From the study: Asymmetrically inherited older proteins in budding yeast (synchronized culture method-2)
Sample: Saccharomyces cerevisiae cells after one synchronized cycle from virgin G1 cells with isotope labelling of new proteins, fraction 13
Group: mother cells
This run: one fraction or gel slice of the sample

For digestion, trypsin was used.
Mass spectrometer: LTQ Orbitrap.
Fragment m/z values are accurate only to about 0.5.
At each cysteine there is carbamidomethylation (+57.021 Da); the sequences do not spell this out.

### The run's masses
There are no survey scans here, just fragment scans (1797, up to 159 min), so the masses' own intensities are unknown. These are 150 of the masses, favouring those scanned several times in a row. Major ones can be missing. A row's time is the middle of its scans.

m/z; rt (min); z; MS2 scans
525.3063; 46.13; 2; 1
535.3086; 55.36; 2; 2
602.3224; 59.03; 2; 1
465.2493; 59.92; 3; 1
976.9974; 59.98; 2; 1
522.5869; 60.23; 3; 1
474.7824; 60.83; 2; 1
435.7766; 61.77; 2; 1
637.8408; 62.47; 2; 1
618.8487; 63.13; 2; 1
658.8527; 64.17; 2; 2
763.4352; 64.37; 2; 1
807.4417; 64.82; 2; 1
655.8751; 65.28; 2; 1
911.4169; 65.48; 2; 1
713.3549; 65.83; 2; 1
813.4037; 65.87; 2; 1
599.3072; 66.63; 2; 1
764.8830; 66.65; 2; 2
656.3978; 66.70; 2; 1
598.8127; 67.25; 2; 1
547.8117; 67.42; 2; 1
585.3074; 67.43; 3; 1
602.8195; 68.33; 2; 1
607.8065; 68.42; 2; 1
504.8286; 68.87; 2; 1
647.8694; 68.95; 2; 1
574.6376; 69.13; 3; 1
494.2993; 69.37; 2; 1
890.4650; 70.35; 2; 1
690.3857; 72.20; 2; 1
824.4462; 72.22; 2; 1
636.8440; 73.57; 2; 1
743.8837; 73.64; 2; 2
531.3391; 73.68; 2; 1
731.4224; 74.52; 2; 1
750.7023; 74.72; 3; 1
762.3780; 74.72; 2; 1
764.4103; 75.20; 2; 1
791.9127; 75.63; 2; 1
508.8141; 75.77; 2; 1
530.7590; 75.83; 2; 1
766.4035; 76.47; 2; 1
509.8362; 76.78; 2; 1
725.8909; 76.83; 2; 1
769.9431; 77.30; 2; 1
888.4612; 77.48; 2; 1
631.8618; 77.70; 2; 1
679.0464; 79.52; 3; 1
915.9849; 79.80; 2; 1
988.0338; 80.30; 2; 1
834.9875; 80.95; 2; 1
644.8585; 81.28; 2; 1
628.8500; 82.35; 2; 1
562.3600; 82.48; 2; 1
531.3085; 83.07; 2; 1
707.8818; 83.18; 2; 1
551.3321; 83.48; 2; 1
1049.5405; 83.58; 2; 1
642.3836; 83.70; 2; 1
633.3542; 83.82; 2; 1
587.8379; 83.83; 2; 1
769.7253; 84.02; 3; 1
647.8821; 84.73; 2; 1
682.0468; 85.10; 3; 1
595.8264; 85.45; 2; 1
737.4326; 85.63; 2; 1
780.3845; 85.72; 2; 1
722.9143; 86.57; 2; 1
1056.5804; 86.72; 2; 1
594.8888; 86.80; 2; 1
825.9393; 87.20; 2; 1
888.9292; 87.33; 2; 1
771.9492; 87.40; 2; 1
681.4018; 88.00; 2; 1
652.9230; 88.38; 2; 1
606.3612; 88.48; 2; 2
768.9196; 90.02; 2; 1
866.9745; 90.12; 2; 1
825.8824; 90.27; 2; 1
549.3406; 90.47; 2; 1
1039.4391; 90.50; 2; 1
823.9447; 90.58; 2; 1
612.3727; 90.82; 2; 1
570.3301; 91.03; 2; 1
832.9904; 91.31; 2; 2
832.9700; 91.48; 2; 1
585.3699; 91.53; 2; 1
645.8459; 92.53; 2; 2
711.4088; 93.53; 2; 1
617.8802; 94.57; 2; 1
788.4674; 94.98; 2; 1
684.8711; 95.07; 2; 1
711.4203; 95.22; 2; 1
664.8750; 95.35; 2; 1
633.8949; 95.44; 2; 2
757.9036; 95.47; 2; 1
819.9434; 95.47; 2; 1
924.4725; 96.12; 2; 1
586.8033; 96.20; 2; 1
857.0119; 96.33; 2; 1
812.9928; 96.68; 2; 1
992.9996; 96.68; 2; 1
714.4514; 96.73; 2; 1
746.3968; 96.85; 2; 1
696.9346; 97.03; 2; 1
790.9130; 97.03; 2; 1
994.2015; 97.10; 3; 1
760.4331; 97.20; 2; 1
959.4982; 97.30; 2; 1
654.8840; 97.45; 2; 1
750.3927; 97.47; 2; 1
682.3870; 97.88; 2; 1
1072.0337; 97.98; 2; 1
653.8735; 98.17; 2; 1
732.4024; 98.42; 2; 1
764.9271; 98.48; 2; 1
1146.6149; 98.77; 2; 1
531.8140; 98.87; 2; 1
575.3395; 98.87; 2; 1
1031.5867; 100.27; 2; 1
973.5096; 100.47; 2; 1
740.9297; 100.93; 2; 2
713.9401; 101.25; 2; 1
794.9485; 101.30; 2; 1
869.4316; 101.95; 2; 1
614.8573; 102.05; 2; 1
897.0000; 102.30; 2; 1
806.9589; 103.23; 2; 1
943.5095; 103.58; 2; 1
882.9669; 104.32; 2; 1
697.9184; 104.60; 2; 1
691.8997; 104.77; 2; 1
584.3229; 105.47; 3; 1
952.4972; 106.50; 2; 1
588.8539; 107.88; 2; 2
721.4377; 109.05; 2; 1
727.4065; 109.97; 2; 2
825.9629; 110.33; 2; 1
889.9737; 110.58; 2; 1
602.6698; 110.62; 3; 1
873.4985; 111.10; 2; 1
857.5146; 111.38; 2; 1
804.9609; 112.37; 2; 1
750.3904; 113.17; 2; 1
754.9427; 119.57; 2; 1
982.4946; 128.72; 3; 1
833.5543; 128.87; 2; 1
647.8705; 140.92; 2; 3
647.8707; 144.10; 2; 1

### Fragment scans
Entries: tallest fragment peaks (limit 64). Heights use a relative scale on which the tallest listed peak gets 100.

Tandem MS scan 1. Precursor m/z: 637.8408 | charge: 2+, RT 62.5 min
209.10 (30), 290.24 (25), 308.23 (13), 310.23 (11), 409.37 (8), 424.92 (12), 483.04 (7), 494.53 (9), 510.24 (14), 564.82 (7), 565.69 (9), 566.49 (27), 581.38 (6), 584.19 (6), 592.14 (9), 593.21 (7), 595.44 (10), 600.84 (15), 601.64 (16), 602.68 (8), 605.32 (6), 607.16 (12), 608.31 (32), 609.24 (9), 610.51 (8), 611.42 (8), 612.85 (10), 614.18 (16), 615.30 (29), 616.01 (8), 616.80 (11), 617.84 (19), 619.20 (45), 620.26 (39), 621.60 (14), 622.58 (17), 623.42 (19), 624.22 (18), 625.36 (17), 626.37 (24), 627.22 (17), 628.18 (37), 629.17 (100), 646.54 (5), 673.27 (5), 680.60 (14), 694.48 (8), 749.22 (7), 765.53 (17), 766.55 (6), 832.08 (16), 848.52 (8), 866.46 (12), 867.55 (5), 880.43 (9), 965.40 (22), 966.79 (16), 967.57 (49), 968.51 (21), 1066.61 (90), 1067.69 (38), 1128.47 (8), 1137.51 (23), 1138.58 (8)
Candidate sequences:
* HAVSDAVSVVYK, high
Source protein: General negative regulator of transcription subunit 1 (CDC39, P25655)
Ion assignments:
209.10 30 b2
290.24 25 b3-H2O
308.23 13 b3
310.23 11 y2
409.37 8 y3
424.92 12 ?
483.04 7 ?
494.53 9 ?
510.24 14 b5
564.82 7 b11²⁺
565.69 9 ?
566.49 27 ?
581.38 6 b6
584.19 6 ?
592.14 9 ?
593.21 7 ?
595.44 10 y5
600.84 15 ?
601.64 16 ?
602.68 8 ?
605.32 6 ?
607.16 12 ?
608.31 32 ?
609.24 9 ?
610.51 8 ?
611.42 8 ?
612.85 10 ?
614.18 16 ?
615.30 29 ?
616.01 8 ?
616.80 11 ?
617.84 19 ?
619.20 45 ?
620.26 39 ?
621.60 14 ?
622.58 17 ?
623.42 19 ?
624.22 18 ?
625.36 17 ?
626.37 24 ?
627.22 17 ?
628.18 37 ?
629.17 100 p-H2O²⁺
646.54 5 ?
673.27 5 ?
680.60 14 ?
694.48 8 y6
749.22 7 b8-H2O
765.53 17 y7
766.55 6 y7+i
832.08 16 ?
848.52 8 b9-H2O
866.46 12 b9
867.55 5 b9+i
880.43 9 y8
965.40 22 b10
966.79 16 ?
967.57 49 y9
968.51 21 y9+i
1066.61 90 y10
1067.69 38 y10+i
1128.47 8 b11
1137.51 23 y11
1138.58 8 y11+i

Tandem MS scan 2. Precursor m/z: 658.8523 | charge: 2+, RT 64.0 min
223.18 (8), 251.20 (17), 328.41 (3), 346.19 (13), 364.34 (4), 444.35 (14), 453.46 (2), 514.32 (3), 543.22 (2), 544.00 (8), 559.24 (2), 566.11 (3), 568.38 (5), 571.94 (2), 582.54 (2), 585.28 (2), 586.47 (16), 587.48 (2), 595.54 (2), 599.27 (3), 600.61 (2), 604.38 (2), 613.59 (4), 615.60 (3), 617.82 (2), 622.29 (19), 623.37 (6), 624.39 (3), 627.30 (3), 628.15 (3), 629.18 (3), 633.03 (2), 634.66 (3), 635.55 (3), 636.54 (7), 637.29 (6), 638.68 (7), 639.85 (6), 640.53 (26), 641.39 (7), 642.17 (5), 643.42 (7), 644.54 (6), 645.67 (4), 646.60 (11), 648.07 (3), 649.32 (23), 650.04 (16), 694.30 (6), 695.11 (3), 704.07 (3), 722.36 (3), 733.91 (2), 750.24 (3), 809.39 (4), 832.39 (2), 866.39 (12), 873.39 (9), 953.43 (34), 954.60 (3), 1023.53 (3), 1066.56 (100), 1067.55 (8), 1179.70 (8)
Candidate sequences:
* HIISGSYDGIVR, high
Source protein: Ribosome biogenesis protein YTM1 (YTM1, Q12024)
Ion assignments:
223.18 8 a2
251.20 17 b2
328.41 3 ?
346.19 13 b3-H2O
364.34 4 b3
444.35 14 y4
453.46 2 ?
514.32 3 ?
543.22 2 ?
544.00 8 ?
559.24 2 y5
566.11 3 ?
568.38 5 ?
571.94 2 ?
582.54 2 ?
585.28 2 ?
586.47 16 ?
587.48 2 ?
595.54 2 ?
599.27 3 ?
600.61 2 ?
604.38 2 ?
613.59 4 ?
615.60 3 ?
617.82 2 ?
622.29 19 ?
623.37 6 ?
624.39 3 ?
627.30 3 ?
628.15 3 ?
629.18 3 ?
633.03 2 ?
634.66 3 ?
635.55 3 ?
636.54 7 ?
637.29 6 ?
638.68 7 ?
639.85 6 ?
640.53 26 ?
641.39 7 ?
642.17 5 ?
643.42 7 ?
644.54 6 ?
645.67 4 ?
646.60 11 ?
648.07 3 ?
649.32 23 ?
650.04 16 p-H2O²⁺
694.30 6 ?
695.11 3 ?
704.07 3 ?
722.36 3 y6
733.91 2 ?
750.24 3 ?
809.39 4 y7
832.39 2 ?
866.39 12 y8
873.39 9 b8
953.43 34 y9
954.60 3 y9+i
1023.53 3 ?
1066.56 100 y10
1067.55 8 y10+i
1179.70 8 y11

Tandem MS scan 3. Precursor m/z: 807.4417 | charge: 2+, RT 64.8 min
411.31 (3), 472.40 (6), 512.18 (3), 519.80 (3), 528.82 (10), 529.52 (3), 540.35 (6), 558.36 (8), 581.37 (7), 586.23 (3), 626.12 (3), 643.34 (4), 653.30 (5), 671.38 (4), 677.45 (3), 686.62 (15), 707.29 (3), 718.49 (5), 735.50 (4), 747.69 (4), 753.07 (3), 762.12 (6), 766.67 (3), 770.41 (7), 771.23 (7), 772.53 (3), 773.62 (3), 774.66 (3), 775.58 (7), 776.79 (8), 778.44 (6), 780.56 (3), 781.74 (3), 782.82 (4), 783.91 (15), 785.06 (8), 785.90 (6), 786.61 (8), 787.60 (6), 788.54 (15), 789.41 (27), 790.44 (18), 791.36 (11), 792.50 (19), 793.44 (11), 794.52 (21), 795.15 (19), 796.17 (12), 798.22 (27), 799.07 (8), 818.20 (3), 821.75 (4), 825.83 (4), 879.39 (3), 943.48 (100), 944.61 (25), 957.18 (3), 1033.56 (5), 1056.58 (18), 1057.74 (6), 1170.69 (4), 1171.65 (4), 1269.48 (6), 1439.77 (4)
Candidate sequences:
* LESLDIPAGHHVAVR, high
Source protein: Plasma membrane-associated coenzyme Q6 reductase PGA3 (PGA3, Q12746)
Ion assignments:
411.31 3 ?
472.40 6 y9²⁺
512.18 3 ?
519.80 3 ?
528.82 10 y10²⁺
529.52 3 ?
540.35 6 b5-H2O
558.36 8 b5
581.37 7 y5
586.23 3 ?
626.12 3 ?
643.34 4 a6
653.30 5 b6-H2O
671.38 4 b6
677.45 3 ?
686.62 15 y13²⁺
707.29 3 ?
718.49 5 y6
735.50 4 ?
747.69 4 ?
753.07 3 ?
762.12 6 ?
766.67 3 ?
770.41 7 ?
771.23 7 ?
772.53 3 ?
773.62 3 ?
774.66 3 ?
775.58 7 y7
776.79 8 ?
778.44 6 ?
780.56 3 ?
781.74 3 ?
782.82 4 ?
783.91 15 ?
785.06 8 ?
785.90 6 ?
786.61 8 ?
787.60 6 ?
788.54 15 ?
789.41 27 ?
790.44 18 ?
791.36 11 ?
792.50 19 ?
793.44 11 ?
794.52 21 ?
795.15 19 ?
796.17 12 ?
798.22 27 p-H2O²⁺
799.07 8 ?
818.20 3 ?
821.75 4 ?
825.83 4 ?
879.39 3 ?
943.48 100 y9
944.61 25 y9+i
957.18 3 ?
1033.56 5 b10
1056.58 18 y10
1057.74 6 y10+i
1170.69 4 b11
1171.65 4 y11
1269.48 6 ?
1439.77 4 b14

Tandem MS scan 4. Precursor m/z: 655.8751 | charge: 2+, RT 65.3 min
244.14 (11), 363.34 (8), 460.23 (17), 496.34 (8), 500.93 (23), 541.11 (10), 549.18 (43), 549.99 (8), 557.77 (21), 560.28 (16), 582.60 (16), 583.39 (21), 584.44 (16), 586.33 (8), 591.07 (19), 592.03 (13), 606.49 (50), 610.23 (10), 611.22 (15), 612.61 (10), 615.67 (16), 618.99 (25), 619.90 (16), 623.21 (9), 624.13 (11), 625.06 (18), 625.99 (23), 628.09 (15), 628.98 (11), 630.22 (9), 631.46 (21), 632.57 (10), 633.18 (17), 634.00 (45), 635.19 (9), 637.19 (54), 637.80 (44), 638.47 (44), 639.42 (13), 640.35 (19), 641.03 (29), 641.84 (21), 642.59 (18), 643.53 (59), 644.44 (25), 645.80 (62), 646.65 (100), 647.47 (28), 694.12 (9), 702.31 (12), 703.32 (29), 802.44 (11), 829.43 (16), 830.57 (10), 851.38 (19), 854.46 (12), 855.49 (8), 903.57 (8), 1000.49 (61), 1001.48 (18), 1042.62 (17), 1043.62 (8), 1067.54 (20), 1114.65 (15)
Candidate sequences:
* VPNPTVNEPLPK[+6.0201], high
Source protein: UBX domain-containing protein 5 (UBX5, Q06682)
Ion assignments:
244.14 11 ?
363.34 8 y3
460.23 17 y4
496.34 8 ?
500.93 23 y9²⁺
541.11 10 ?
549.18 43 ?
549.99 8 ?
557.77 21 y10²⁺
560.28 16 ?
582.60 16 ?
583.39 21 ?
584.44 16 ?
586.33 8 ?
591.07 19 ?
592.03 13 ?
606.49 50 y11²⁺
610.23 10 ?
611.22 15 ?
612.61 10 ?
615.67 16 ?
618.99 25 ?
619.90 16 ?
623.21 9 ?
624.13 11 ?
625.06 18 ?
625.99 23 ?
628.09 15 ?
628.98 11 ?
630.22 9 ?
631.46 21 ?
632.57 10 ?
633.18 17 ?
634.00 45 ?
635.19 9 ?
637.19 54 ?
637.80 44 ?
638.47 44 ?
639.42 13 ?
640.35 19 ?
641.03 29 ?
641.84 21 ?
642.59 18 ?
643.53 59 ?
644.44 25 ?
645.80 62 ?
646.65 100 p-H2O²⁺
647.47 28 ?
694.12 9 ?
702.31 12 ?
703.32 29 y6
802.44 11 y7
829.43 16 ?
830.57 10 ?
851.38 19 b8
854.46 12 ?
855.49 8 ?
903.57 8 y8
1000.49 61 y9
1001.48 18 y9+i
1042.62 17 ?
1043.62 8 ?
1067.54 20 ?
1114.65 15 y10

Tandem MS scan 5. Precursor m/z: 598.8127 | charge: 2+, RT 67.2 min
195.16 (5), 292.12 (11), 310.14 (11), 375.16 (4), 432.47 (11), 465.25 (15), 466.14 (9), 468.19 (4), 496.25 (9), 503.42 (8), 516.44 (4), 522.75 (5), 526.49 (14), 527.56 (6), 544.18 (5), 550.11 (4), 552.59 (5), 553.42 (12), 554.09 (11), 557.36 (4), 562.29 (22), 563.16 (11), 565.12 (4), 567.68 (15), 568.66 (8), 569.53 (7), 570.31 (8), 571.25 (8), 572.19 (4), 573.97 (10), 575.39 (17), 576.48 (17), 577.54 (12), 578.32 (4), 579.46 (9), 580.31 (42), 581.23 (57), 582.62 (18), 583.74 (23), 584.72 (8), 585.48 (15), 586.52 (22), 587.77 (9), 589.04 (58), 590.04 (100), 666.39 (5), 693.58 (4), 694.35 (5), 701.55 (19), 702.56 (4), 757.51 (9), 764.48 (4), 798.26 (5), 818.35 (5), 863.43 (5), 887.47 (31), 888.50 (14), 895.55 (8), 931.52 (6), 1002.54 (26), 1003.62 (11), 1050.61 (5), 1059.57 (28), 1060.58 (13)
Candidate sequences:
* HGDWVVQSLR, high
Source protein: Protein SPA2 (SPA2, P23201)
Ion assignments:
195.16 5 b2
292.12 11 b3-H2O
310.14 11 b3
375.16 4 y3
432.47 11 ?
465.25 15 ?
466.14 9 ?
468.19 4 a4
496.25 9 b4
503.42 8 y4
516.44 4 ?
522.75 5 ?
526.49 14 ?
527.56 6 ?
544.18 5 ?
550.11 4 ?
552.59 5 ?
553.42 12 ?
554.09 11 ?
557.36 4 ?
562.29 22 ?
563.16 11 ?
565.12 4 ?
567.68 15 ?
568.66 8 ?
569.53 7 ?
570.31 8 ?
571.25 8 ?
572.19 4 ?
573.97 10 ?
575.39 17 ?
576.48 17 ?
577.54 12 ?
578.32 4 ?
579.46 9 ?
580.31 42 ?
581.23 57 ?
582.62 18 ?
583.74 23 ?
584.72 8 ?
585.48 15 ?
586.52 22 ?
587.77 9 ?
589.04 58 ?
590.04 100 p-H2O²⁺
666.39 5 a6
693.58 4 ?
694.35 5 b6
701.55 19 y6
702.56 4 y6+i
757.51 9 ?
764.48 4 ?
798.26 5 ?
818.35 5 ?
863.43 5 ?
887.47 31 y7
888.50 14 y7+i
895.55 8 ?
931.52 6 ?
1002.54 26 y8
1003.62 11 y8+i
1050.61 5 ?
1059.57 28 y9
1060.58 13 y9+i

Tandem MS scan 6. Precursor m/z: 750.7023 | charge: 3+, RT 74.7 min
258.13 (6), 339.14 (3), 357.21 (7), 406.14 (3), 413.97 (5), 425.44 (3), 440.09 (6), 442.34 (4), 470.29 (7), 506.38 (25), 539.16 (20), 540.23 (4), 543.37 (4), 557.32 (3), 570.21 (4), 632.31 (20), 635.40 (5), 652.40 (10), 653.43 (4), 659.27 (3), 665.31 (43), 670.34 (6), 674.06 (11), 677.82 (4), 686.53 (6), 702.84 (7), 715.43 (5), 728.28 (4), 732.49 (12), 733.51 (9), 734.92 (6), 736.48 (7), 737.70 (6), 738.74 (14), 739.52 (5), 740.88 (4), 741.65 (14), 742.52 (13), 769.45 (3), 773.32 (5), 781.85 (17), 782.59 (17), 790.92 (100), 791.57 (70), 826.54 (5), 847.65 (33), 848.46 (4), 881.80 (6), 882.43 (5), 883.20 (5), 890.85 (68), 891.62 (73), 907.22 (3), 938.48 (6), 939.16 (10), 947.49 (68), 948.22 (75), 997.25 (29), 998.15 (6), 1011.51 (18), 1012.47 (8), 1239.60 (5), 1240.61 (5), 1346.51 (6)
Candidate sequences:
* SGLVLSLPHGYDGQGPEHSSGR, high
Source protein: 2-oxoglutarate dehydrogenase, mitochondrial (KGD1, P20967)
Ion assignments:
258.13 6 b3
339.14 3 b4-H2O
357.21 7 b4
406.14 3 y4
413.97 5 ?
425.44 3 ?
440.09 6 ?
442.34 4 ?
470.29 7 b5
506.38 25 y10²⁺
539.16 20 b6-H2O
540.23 4 b6-H2O+i
543.37 4 y5
557.32 3 b6
570.21 4 ?
632.31 20 y18³⁺
635.40 5 ?
652.40 10 b7-H2O
653.43 4 b7-H2O+i
659.27 3 ?
665.31 43 y19³⁺
670.34 6 b7
674.06 11 y13²⁺
677.82 4 ?
686.53 6 ?
702.84 7 ?
715.43 5 ?
728.28 4 ?
732.49 12 b15-H2O²⁺
733.51 9 ?
734.92 6 ?
736.48 7 ?
737.70 6 ?
738.74 14 ?
739.52 5 ?
740.88 4 ?
741.65 14 b15²⁺
742.52 13 ?
769.45 3 y7
773.32 5 ?
781.85 17 y15-H2O²⁺ or b16-NH3²⁺
782.59 17 ?
790.92 100 y15²⁺
791.57 70 ?
826.54 5 y8
847.65 33 y16²⁺
848.46 4 ?
881.80 6 ?
882.43 5 ?
883.20 5 ?
890.85 68 y17²⁺
891.62 73 ?
907.22 3 ?
938.48 6 ?
939.16 10 ?
947.49 68 y18²⁺
948.22 75 ?
997.25 29 y19²⁺
998.15 6 ?
1011.51 18 y10
1012.47 8 y10+i
1239.60 5 b12
1240.61 5 b12+i
1346.51 6 y13

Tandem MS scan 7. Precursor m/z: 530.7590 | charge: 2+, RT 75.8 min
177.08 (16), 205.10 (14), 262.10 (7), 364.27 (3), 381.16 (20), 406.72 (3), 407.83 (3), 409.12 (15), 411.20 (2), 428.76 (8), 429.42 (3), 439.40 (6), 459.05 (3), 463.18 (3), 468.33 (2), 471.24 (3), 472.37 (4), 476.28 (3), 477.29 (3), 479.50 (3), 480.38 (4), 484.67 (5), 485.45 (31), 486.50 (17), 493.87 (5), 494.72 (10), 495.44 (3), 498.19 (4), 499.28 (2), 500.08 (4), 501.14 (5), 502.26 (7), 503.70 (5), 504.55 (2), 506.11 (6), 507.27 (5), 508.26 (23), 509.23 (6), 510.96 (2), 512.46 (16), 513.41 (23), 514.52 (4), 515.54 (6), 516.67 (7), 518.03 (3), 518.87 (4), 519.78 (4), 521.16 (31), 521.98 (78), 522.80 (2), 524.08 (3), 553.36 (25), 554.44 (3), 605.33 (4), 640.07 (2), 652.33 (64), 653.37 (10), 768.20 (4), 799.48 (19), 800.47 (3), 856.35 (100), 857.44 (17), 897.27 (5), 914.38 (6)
Candidate sequences:
* GFGFVNYEK, high
Source protein: Polyadenylate-binding protein, cytoplasmic and nuclear (PAB1, P04147)
Ion assignments:
177.08 16 a2
205.10 14 b2
262.10 7 b3
364.27 3 ?
381.16 20 a4
406.72 3 ?
407.83 3 ?
409.12 15 b4
411.20 2 ?
428.76 8 y7²⁺
429.42 3 ?
439.40 6 ?
459.05 3 ?
463.18 3 ?
468.33 2 ?
471.24 3 ?
472.37 4 ?
476.28 3 ?
477.29 3 ?
479.50 3 ?
480.38 4 ?
484.67 5 ?
485.45 31 ?
486.50 17 ?
493.87 5 ?
494.72 10 ?
495.44 3 ?
498.19 4 ?
499.28 2 ?
500.08 4 ?
501.14 5 ?
502.26 7 y8²⁺
503.70 5 ?
504.55 2 ?
506.11 6 ?
507.27 5 ?
508.26 23 b5
509.23 6 b5+i
510.96 2 ?
512.46 16 ?
513.41 23 ?
514.52 4 ?
515.54 6 ?
516.67 7 ?
518.03 3 ?
518.87 4 ?
519.78 4 ?
521.16 31 ?
521.98 78 p-H2O²⁺
522.80 2 ?
524.08 3 ?
553.36 25 y4
554.44 3 y4+i
605.33 4 b6-NH3
640.07 2 ?
652.33 64 y5
653.37 10 y5+i
768.20 4 ?
799.48 19 y6
800.47 3 y6+i
856.35 100 y7
857.44 17 y7+i
897.27 5 ?
914.38 6 b8

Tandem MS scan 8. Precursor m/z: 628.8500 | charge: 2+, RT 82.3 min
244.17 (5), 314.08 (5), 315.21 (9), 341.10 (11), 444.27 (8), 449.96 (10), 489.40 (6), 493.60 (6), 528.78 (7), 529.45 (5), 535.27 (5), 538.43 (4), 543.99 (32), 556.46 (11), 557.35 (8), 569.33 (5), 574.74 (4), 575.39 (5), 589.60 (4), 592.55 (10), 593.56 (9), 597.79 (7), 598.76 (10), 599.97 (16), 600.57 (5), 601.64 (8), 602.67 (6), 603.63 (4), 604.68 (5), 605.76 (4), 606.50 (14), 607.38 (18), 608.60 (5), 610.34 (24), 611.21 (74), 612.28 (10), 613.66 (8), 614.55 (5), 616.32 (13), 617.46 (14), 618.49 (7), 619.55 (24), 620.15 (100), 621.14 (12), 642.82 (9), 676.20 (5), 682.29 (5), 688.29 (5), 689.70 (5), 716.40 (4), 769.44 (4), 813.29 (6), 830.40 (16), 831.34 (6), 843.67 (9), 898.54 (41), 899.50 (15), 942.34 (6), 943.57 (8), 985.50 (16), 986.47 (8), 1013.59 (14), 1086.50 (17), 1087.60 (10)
Candidate sequences:
* GITSPILMEAPK, high
Source protein: Mitochondrial 2-oxodicarboxylate carrier 1 (ODC1, Q03028)
Ion assignments:
244.17 5 ?
314.08 5 ?
315.21 9 y3
341.10 11 b4-H2O
444.27 8 y4
449.96 10 y8²⁺
489.40 6 ?
493.60 6 ?
528.78 7 ?
529.45 5 ?
535.27 5 ?
538.43 4 ?
543.99 32 y10²⁺
556.46 11 ?
557.35 8 ?
569.33 5 b6
574.74 4 ?
575.39 5 y5
589.60 4 ?
592.55 10 ?
593.56 9 ?
597.79 7 ?
598.76 10 ?
599.97 16 ?
600.57 5 y11²⁺
601.64 8 ?
602.67 6 ?
603.63 4 ?
604.68 5 ?
605.76 4 ?
606.50 14 ?
607.38 18 ?
608.60 5 ?
610.34 24 ?
611.21 74 ?
612.28 10 ?
613.66 8 ?
614.55 5 ?
616.32 13 ?
617.46 14 ?
618.49 7 ?
619.55 24 ?
620.15 100 p-H2O²⁺
621.14 12 ?
642.82 9 ?
676.20 5 ?
682.29 5 b7
688.29 5 y6
689.70 5 ?
716.40 4 ?
769.44 4 ?
813.29 6 b8
830.40 16 ?
831.34 6 ?
843.67 9 ?
898.54 41 y8
899.50 15 y8+i
942.34 6 b9
943.57 8 ?
985.50 16 y9
986.47 8 y9+i
1013.59 14 b10
1086.50 17 y10
1087.60 10 y10+i

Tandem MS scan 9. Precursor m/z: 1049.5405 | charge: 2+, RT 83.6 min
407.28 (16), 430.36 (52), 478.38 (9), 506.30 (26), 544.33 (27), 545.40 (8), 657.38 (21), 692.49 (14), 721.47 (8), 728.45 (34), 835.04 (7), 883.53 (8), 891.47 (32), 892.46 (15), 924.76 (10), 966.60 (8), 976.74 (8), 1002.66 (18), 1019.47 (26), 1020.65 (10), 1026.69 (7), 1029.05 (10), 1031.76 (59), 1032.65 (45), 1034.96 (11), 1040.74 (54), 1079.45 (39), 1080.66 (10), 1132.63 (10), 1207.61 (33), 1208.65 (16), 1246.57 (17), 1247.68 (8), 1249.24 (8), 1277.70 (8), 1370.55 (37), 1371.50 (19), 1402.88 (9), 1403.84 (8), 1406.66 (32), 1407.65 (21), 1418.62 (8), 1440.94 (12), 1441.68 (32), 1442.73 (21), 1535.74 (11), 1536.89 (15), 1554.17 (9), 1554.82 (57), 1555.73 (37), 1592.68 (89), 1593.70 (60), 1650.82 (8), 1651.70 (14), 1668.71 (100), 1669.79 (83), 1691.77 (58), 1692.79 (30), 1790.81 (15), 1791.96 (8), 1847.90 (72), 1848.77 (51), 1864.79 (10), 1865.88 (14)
Candidate sequences:
* HLGVVGECNIQYALNPVSK, high
Source protein: Multifunctional protein URA2 (URA2, P07259)
Ion assignments:
407.28 16 b4
430.36 52 y4
478.38 9 a5
506.30 26 b5
544.33 27 y5
545.40 8 ?
657.38 21 y6
692.49 14 b7
721.47 8 b13²⁺
728.45 34 y7
835.04 7 b15²⁺
883.53 8 b16²⁺
891.47 32 y8
892.46 15 y8+i
924.76 10 ?
966.60 8 b9
976.74 8 b18²⁺
1002.66 18 ?
1019.47 26 y9
1020.65 10 y9+i
1026.69 7 ?
1029.05 10 ?
1031.76 59 ?
1032.65 45 ?
1034.96 11 ?
1040.74 54 p-H2O²⁺
1079.45 39 b10
1080.66 10 ?
1132.63 10 y10
1207.61 33 b11
1208.65 16 b11+i
1246.57 17 y11
1247.68 8 y11+i
1249.24 8 ?
1277.70 8 ?
1370.55 37 b12
1371.50 19 b12+i
1402.88 9 ?
1403.84 8 ?
1406.66 32 y12
1407.65 21 y12+i
1418.62 8 ?
1440.94 12 ?
1441.68 32 b13
1442.73 21 b13+i
1535.74 11 y13
1536.89 15 ?
1554.17 9 ?
1554.82 57 b14
1555.73 37 b14+i
1592.68 89 y14
1593.70 60 y14+i
1650.82 8 b15-H2O
1651.70 14 b15-NH3
1668.71 100 b15
1669.79 83 b15+i
1691.77 58 y15
1692.79 30 y15+i
1790.81 15 y16
1791.96 8 y16+i
1847.90 72 y17
1848.77 51 y17+i
1864.79 10 b17
1865.88 14 b17+i

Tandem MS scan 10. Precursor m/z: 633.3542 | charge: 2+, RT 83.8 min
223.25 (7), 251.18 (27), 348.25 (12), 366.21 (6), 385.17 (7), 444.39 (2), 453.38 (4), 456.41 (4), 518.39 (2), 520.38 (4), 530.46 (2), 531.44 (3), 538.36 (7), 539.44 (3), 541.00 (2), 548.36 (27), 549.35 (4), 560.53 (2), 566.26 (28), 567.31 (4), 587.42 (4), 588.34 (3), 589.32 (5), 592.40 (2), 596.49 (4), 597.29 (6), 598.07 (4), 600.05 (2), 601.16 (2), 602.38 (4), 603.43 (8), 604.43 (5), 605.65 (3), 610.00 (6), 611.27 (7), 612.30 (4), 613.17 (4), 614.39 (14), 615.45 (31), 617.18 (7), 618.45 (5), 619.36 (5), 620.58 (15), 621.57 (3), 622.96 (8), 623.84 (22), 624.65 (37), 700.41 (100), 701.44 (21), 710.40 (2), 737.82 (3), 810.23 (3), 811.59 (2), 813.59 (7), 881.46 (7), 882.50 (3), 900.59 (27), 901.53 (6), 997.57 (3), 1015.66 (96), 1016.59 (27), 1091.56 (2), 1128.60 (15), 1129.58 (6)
Candidate sequences:
* HLDSLPFAPLR, high
Source protein: Uncharacterized glycosyl hydrolase YBR056W (YBR056W, P38081)
Ion assignments:
223.25 7 a2
251.18 27 b2
348.25 12 b3-H2O
366.21 6 b3
385.17 7 y3
444.39 2 ?
453.38 4 b4
456.41 4 y4
518.39 2 ?
520.38 4 ?
530.46 2 ?
531.44 3 ?
538.36 7 a5
539.44 3 ?
541.00 2 ?
548.36 27 b5-H2O
549.35 4 b5-H2O+i
560.53 2 ?
566.26 28 b5
567.31 4 b5+i
587.42 4 ?
588.34 3 ?
589.32 5 ?
592.40 2 ?
596.49 4 ?
597.29 6 ?
598.07 4 ?
600.05 2 ?
601.16 2 ?
602.38 4 ?
603.43 8 y5
604.43 5 ?
605.65 3 ?
610.00 6 ?
611.27 7 ?
612.30 4 ?
613.17 4 ?
614.39 14 ?
615.45 31 ?
617.18 7 ?
618.45 5 ?
619.36 5 ?
620.58 15 ?
621.57 3 ?
622.96 8 ?
623.84 22 ?
624.65 37 p-H2O²⁺
700.41 100 y6
701.44 21 y6+i
710.40 2 ?
737.82 3 ?
810.23 3 ?
811.59 2 ?
813.59 7 y7
881.46 7 b8
882.50 3 ?
900.59 27 y8
901.53 6 y8+i
997.57 3 y9-H2O
1015.66 96 y9
1016.59 27 y9+i
1091.56 2 b10
1128.60 15 y10
1129.58 6 y10+i

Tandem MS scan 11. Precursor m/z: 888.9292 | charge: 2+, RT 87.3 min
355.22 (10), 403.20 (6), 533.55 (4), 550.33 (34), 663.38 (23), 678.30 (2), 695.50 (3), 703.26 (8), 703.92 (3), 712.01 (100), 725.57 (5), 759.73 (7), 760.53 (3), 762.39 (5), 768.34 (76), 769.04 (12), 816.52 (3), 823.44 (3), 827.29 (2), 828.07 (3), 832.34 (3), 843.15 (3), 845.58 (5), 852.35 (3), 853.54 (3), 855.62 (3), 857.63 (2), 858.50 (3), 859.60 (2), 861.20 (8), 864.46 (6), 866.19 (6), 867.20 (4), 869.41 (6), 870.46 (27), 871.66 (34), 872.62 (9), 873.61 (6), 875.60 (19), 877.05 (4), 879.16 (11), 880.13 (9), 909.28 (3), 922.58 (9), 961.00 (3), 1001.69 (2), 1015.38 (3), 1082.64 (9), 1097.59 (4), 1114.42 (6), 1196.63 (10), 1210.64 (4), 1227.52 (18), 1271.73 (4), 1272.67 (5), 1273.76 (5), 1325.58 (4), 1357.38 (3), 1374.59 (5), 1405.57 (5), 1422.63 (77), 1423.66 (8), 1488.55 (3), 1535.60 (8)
Candidate sequences:
* LQLPENCCVIFNNR, high
Source protein: Probable oxidoreductase AIM17 (AIM17, P23180)
Ion assignments:
355.22 10 b3
403.20 6 y3
533.55 4 ?
550.33 34 y4
663.38 23 y5
678.30 2 b6-NH3
695.50 3 b6
703.26 8 ?
703.92 3 ?
712.01 100 y11²⁺
725.57 5 ?
759.73 7 ?
760.53 3 ?
762.39 5 y6
768.34 76 y12²⁺
769.04 12 ?
816.52 3 ?
823.44 3 ?
827.29 2 ?
828.07 3 ?
832.34 3 y13²⁺
843.15 3 ?
845.58 5 ?
852.35 3 ?
853.54 3 ?
855.62 3 ?
857.63 2 ?
858.50 3 ?
859.60 2 ?
861.20 8 ?
864.46 6 ?
866.19 6 ?
867.20 4 ?
869.41 6 ?
870.46 27 ?
871.66 34 ?
872.62 9 ?
873.61 6 ?
875.60 19 ?
877.05 4 ?
879.16 11 ?
880.13 9 ?
909.28 3 ?
922.58 9 y7
961.00 3 ?
1001.69 2 ?
1015.38 3 b8
1082.64 9 y8
1097.59 4 b9-NH3
1114.42 6 b9
1196.63 10 y9
1210.64 4 b10-NH3
1227.52 18 b10
1271.73 4 ?
1272.67 5 ?
1273.76 5 ?
1325.58 4 y10
1357.38 3 ?
1374.59 5 b11
1405.57 5 y11-NH3
1422.63 77 y11
1423.66 8 y11+i
1488.55 3 b12
1535.60 8 y12

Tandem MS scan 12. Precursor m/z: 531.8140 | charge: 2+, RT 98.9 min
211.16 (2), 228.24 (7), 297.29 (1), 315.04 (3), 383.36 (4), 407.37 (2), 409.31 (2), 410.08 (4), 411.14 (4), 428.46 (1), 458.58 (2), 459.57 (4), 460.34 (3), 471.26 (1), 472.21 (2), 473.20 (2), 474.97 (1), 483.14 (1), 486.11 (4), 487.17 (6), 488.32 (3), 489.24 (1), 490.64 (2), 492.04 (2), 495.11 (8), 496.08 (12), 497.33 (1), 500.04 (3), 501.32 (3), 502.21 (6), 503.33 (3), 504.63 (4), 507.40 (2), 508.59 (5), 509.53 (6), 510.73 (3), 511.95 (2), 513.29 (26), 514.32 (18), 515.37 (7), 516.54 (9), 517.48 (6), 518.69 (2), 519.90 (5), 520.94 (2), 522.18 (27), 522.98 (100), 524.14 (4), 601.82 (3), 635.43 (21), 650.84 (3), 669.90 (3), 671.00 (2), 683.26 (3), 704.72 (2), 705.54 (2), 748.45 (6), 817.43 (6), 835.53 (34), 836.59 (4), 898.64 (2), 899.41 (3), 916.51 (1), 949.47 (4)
Candidate sequences:
* INSIIDFIK, high
Source protein: Nuclear protein STH1/NPS1 (STH1, P32597)
Ion assignments:
211.16 2 b2-NH3
228.24 7 b2
297.29 1 ?
315.04 3 b3
383.36 4 ?
407.37 2 y3
409.31 2 ?
410.08 4 ?
411.14 4 b4-NH3
428.46 1 ?
458.58 2 ?
459.57 4 ?
460.34 3 ?
471.26 1 ?
472.21 2 ?
473.20 2 ?
474.97 1 ?
483.14 1 ?
486.11 4 ?
487.17 6 ?
488.32 3 ?
489.24 1 ?
490.64 2 ?
492.04 2 ?
495.11 8 ?
496.08 12 ?
497.33 1 ?
500.04 3 ?
501.32 3 ?
502.21 6 ?
503.33 3 ?
504.63 4 ?
507.40 2 ?
508.59 5 ?
509.53 6 ?
510.73 3 ?
511.95 2 ?
513.29 26 a5
514.32 18 ?
515.37 7 ?
516.54 9 ?
517.48 6 ?
518.69 2 ?
519.90 5 ?
520.94 2 ?
522.18 27 y4
522.98 100 p-H2O²⁺
524.14 4 ?
601.82 3 ?
635.43 21 y5
650.84 3 ?
669.90 3 ?
671.00 2 ?
683.26 3 ?
704.72 2 ?
705.54 2 ?
748.45 6 y6
817.43 6 y7-H2O
835.53 34 y7
836.59 4 y7+i
898.64 2 ?
899.41 3 b8-NH3
916.51 1 ?
949.47 4 y8

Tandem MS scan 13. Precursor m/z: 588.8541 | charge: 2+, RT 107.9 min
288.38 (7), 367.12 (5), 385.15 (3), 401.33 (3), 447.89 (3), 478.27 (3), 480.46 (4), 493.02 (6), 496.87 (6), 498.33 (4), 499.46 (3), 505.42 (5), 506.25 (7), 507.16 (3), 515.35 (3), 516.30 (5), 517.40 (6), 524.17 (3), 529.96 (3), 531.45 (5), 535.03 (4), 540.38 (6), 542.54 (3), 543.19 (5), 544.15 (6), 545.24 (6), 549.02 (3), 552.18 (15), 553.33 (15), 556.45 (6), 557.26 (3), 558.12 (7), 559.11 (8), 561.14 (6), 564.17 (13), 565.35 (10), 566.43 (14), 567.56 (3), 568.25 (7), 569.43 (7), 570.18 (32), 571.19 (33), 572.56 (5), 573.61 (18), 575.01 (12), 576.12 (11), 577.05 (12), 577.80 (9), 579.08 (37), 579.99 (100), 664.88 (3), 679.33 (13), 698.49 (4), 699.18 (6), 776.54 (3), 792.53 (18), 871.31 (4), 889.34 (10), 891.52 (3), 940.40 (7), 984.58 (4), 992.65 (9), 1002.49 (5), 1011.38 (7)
Candidate sequences:
* ALTVIDYLIR, high
Source protein: Epsin-1 (ENT1, Q12518)
Ion assignments:
288.38 7 y2
367.12 5 b4-H2O
385.15 3 b4
401.33 3 y3
447.89 3 ?
478.27 3 ?
480.46 4 b5-H2O
493.02 6 ?
496.87 6 ?
498.33 4 b5
499.46 3 ?
505.42 5 ?
506.25 7 ?
507.16 3 ?
515.35 3 ?
516.30 5 ?
517.40 6 ?
524.17 3 ?
529.96 3 ?
531.45 5 ?
535.03 4 ?
540.38 6 ?
542.54 3 ?
543.19 5 ?
544.15 6 ?
545.24 6 ?
549.02 3 ?
552.18 15 ?
553.33 15 y9²⁺
556.45 6 ?
557.26 3 ?
558.12 7 ?
559.11 8 ?
561.14 6 ?
564.17 13 y4
565.35 10 ?
566.43 14 ?
567.56 3 ?
568.25 7 ?
569.43 7 ?
570.18 32 ?
571.19 33 ?
572.56 5 ?
573.61 18 ?
575.01 12 ?
576.12 11 ?
577.05 12 ?
577.80 9 ?
579.08 37 ?
579.99 100 p-H2O²⁺
664.88 3 ?
679.33 13 y5
698.49 4 ?
699.18 6 ?
776.54 3 b7
792.53 18 y6
871.31 4 ?
889.34 10 b8
891.52 3 y7
940.40 7 ?
984.58 4 b9-H2O
992.65 9 y8
1002.49 5 b9
1011.38 7 ?

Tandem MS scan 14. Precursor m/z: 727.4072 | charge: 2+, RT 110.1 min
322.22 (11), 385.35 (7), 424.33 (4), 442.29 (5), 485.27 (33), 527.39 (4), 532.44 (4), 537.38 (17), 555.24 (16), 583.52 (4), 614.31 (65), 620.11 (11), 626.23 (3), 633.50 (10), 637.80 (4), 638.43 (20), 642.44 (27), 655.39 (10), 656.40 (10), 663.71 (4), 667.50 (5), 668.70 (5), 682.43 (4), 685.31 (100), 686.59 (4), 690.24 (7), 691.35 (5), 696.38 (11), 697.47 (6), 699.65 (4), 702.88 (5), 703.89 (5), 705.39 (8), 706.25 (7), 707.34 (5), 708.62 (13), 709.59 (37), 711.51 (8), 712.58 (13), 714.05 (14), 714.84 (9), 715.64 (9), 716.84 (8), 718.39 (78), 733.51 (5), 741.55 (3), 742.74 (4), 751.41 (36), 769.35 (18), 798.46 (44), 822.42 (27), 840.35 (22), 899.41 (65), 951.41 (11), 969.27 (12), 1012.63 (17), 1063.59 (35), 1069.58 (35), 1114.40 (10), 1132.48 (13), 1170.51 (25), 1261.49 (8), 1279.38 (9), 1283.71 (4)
Candidate sequences:
* VALTGLTIAEYFR, high
Source protein: ATP synthase subunit beta, mitochondrial (ATP2, P00830)
Ion assignments:
322.22 11 y2
385.35 7 b4
424.33 4 b5-H2O
442.29 5 b5
485.27 33 y3
527.39 4 a6
532.44 4 ?
537.38 17 b6-H2O
555.24 16 b6
583.52 4 ?
614.31 65 y4
620.11 11 ?
626.23 3 ?
633.50 10 y11-H2O²⁺
637.80 4 ?
638.43 20 b7-H2O
642.44 27 y11²⁺
655.39 10 ?
656.40 10 ?
663.71 4 ?
667.50 5 ?
668.70 5 ?
682.43 4 ?
685.31 100 y5
686.59 4 ?
690.24 7 ?
691.35 5 ?
696.38 11 ?
697.47 6 ?
699.65 4 ?
702.88 5 ?
703.89 5 ?
705.39 8 ?
706.25 7 ?
707.34 5 ?
708.62 13 ?
709.59 37 ?
711.51 8 ?
712.58 13 ?
714.05 14 ?
714.84 9 ?
715.64 9 ?
716.84 8 ?
718.39 78 p-H2O²⁺
733.51 5 ?
741.55 3 ?
742.74 4 ?
751.41 36 b8-H2O
769.35 18 b8
798.46 44 y6
822.42 27 b9-H2O
840.35 22 b9
899.41 65 y7
951.41 11 b10-H2O
969.27 12 b10
1012.63 17 y8
1063.59 35 ?
1069.58 35 y9
1114.40 10 ?
1132.48 13 b11
1170.51 25 y10
1261.49 8 b12-H2O
1279.38 9 ?
1283.71 4 y11

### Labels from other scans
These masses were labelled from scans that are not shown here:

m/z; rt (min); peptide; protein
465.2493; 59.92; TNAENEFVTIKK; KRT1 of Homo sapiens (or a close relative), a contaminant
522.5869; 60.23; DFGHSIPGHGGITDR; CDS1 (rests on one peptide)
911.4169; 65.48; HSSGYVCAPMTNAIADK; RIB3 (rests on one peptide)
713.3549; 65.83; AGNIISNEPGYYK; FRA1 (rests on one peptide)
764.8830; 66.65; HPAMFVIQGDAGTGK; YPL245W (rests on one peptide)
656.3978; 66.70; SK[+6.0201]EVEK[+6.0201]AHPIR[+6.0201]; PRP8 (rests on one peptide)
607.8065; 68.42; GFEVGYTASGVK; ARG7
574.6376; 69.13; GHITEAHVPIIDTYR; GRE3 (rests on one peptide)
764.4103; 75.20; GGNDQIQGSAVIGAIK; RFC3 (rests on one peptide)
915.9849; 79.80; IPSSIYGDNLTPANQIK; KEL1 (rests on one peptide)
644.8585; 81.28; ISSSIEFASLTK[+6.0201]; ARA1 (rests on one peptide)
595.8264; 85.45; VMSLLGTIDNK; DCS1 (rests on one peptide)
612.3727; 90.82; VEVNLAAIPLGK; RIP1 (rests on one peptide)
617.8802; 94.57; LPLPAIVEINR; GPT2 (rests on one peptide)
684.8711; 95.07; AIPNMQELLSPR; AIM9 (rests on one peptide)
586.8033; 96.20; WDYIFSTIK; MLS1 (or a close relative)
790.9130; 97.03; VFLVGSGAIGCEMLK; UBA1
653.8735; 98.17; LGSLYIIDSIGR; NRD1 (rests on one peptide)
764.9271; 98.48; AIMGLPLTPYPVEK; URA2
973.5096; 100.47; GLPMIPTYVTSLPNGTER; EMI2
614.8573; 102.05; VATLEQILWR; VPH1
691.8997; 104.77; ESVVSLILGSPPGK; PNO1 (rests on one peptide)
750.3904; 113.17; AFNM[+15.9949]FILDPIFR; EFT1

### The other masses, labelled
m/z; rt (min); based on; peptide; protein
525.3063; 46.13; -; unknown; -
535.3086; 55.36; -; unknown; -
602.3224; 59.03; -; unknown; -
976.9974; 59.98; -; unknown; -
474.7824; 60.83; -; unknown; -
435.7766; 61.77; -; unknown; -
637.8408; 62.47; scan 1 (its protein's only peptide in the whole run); HAVSDAVSVVYK; CDC39 (rests on one peptide)
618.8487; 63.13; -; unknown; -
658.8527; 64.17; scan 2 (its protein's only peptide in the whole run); HIISGSYDGIVR; YTM1 (rests on one peptide)
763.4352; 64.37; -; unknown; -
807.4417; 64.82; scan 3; LESLDIPAGHHVAVR; PGA3
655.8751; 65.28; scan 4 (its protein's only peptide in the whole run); VPNPTVNEPLPK[+6.0201]; UBX5 (rests on one peptide)
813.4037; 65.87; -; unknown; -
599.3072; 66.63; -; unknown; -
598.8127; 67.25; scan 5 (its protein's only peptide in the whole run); HGDWVVQSLR; SPA2 (rests on one peptide)
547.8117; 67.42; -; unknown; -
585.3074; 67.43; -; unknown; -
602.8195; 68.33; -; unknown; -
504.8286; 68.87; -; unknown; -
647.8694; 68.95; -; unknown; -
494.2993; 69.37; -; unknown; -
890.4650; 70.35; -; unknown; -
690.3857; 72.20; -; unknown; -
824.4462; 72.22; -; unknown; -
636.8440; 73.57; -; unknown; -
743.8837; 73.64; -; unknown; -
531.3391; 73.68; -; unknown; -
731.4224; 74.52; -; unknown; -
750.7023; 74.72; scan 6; SGLVLSLPHGYDGQGPEHSSGR; KGD1
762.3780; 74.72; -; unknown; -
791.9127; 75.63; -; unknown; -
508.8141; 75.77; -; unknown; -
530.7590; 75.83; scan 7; GFGFVNYEK; PAB1
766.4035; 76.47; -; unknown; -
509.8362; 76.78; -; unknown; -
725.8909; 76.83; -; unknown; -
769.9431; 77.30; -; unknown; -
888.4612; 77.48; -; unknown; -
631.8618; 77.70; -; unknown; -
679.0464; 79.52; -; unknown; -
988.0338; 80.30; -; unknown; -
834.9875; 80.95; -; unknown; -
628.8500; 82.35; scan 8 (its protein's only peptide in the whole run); GITSPILMEAPK; ODC1 (rests on one peptide)
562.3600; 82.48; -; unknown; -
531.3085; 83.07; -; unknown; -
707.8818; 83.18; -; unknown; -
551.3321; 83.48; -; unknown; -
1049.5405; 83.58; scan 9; HLGVVGECNIQYALNPVSK; URA2
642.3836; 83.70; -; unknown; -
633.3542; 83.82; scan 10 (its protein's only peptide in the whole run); HLDSLPFAPLR; YBR056W (rests on one peptide)
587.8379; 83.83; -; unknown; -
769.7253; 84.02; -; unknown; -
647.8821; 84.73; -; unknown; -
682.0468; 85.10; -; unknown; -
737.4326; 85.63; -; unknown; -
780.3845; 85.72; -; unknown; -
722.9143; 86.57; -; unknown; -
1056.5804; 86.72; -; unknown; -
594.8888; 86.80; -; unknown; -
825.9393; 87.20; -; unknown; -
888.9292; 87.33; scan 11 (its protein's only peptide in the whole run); LQLPENCCVIFNNR; AIM17 (rests on one peptide)
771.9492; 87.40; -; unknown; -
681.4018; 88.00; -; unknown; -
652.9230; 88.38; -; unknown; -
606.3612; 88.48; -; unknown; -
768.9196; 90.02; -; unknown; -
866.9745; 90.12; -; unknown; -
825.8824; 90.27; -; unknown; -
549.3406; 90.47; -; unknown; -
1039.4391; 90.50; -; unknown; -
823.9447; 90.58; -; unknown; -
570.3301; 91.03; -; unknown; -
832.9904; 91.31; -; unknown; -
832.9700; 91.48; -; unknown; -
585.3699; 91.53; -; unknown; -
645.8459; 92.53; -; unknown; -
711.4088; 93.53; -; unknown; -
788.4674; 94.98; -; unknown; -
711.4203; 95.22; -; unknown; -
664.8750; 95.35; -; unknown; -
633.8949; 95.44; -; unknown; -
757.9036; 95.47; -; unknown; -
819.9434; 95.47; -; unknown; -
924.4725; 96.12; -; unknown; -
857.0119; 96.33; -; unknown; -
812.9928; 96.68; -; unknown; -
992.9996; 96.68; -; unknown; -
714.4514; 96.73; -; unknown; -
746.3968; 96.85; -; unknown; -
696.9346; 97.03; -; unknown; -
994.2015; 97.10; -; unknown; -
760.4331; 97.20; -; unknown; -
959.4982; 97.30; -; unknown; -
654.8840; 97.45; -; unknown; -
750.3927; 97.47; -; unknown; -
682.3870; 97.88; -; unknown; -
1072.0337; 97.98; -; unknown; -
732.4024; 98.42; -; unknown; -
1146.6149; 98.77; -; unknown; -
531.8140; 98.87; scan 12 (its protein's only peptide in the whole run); INSIIDFIK; STH1 (rests on one peptide)
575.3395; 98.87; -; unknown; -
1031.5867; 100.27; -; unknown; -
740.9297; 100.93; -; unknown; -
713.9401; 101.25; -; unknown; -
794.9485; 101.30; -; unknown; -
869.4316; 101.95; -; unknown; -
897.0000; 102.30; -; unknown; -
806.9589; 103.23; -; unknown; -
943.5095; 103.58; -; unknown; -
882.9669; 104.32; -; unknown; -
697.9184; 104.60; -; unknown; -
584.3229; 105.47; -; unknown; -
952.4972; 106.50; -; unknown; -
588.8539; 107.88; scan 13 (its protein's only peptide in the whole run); ALTVIDYLIR; ENT1 (rests on one peptide)
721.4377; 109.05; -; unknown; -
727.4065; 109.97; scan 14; VALTGLTIAEYFR; ATP2
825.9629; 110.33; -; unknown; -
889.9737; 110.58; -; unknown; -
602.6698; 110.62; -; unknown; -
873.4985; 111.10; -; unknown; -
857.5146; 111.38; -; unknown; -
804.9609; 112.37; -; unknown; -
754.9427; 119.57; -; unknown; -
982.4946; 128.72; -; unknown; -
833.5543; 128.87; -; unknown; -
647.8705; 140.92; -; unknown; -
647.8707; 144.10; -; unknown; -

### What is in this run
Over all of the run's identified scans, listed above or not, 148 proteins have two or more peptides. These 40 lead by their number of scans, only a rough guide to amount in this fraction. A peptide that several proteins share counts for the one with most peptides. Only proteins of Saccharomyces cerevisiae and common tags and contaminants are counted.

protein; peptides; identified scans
Multifunctional protein URA2 (URA2, P07259); 10; 13
Pyruvate kinase 1 (CDC19, P00549); 8; 10
Ribosome-associated molecular chaperone SSB2 (SSB2, P40150); 6; 9
Fructose-bisphosphate aldolase (FBA1, P14540); 3; 9
Elongation factor 2 (EFT1, P32324); 8; 8
Fatty acid synthase subunit alpha (FAS2, P19097); 7; 8
Large ribosomal subunit protein uL14A (RPL23A, P0CX41); 2; 8
Pyruvate decarboxylase isozyme 1 (PDC1, P06169); 2; 8
Fatty acid synthase subunit beta (FAS1, P07149); 7; 7
ATP-dependent molecular chaperone HSC82 (HSC82, P15108); 6; 7
ATP synthase subunit beta, mitochondrial (ATP2, P00830); 6; 7
Magnesium-activated aldehyde dehydrogenase, cytosolic (ALD6, P54115); 5; 7
Glyceraldehyde-3-phosphate dehydrogenase 2 (TDH2, P00358); 2; 7
Importin subunit beta-4 (KAP123, P40069); 6; 6
Heat shock protein 104 (HSP104, P31539); 5; 6
Elongation factor 1-alpha (TEF1, P02994); 3; 6
Acetyl-CoA carboxylase (ACC1, Q00955); 5; 5
Lysine--tRNA ligase, cytoplasmic (KRS1, P15180); 5; 5
Import motor subunit, mitochondrial (SSC1, P0CS90); 5; 5
Hexokinase-2 (HXK2, P04807); 4; 5
Adenosylhomocysteinase (SAH1, P39954); 4; 5
Keratin, type II cytoskeletal 1 (KRT1, P04264, Homo sapiens), a common contaminant; 4; 5
Elongation factor 3A (YEF3, P16521); 3; 5
Ketol-acid reductoisomerase, mitochondrial (ILV5, P06168); 3; 5
Phosphoglycerate kinase (PGK1, P00560); 3; 5
Phosphoribosylformylglycinamidine synthase (ADE6, P38972); 3; 5
Cystathionine beta-synthase (CYS4, P32582); 4; 4
ATP synthase subunit alpha, mitochondrial (ATP1, P07251); 4; 4
ATP-dependent RNA helicase DED1 (DED1, P06634); 4; 4
Dihydroxy-acid dehydratase, mitochondrial (ILV3, P39522); 4; 4
3-isopropylmalate dehydratase (LEU1, P07264); 3; 4
Small ribosomal subunit protein uS3 (RPS3, P05750); 3; 4
Glyceraldehyde-3-phosphate dehydrogenase 1 (TDH1, P00360); 3; 4
ATP-dependent 6-phosphofructokinase subunit alpha (PFK1, P16861); 3; 4
Large ribosomal subunit protein uL16 (RPL10, P41805); 3; 4
Glucokinase-1 (GLK1, P17709); 3; 4
NADP-specific glutamate dehydrogenase 1 (GDH1, P07262); 3; 4
Keratin, type I cytoskeletal 10 (KRT10, P13645, Homo sapiens), a common contaminant; 3; 4
S-adenosylmethionine synthase 2 (SAM2, P19358) (or a close relative); 2; 4
Large ribosomal subunit protein uL30A (RPL7A, P05737) (or a close relative); 2; 4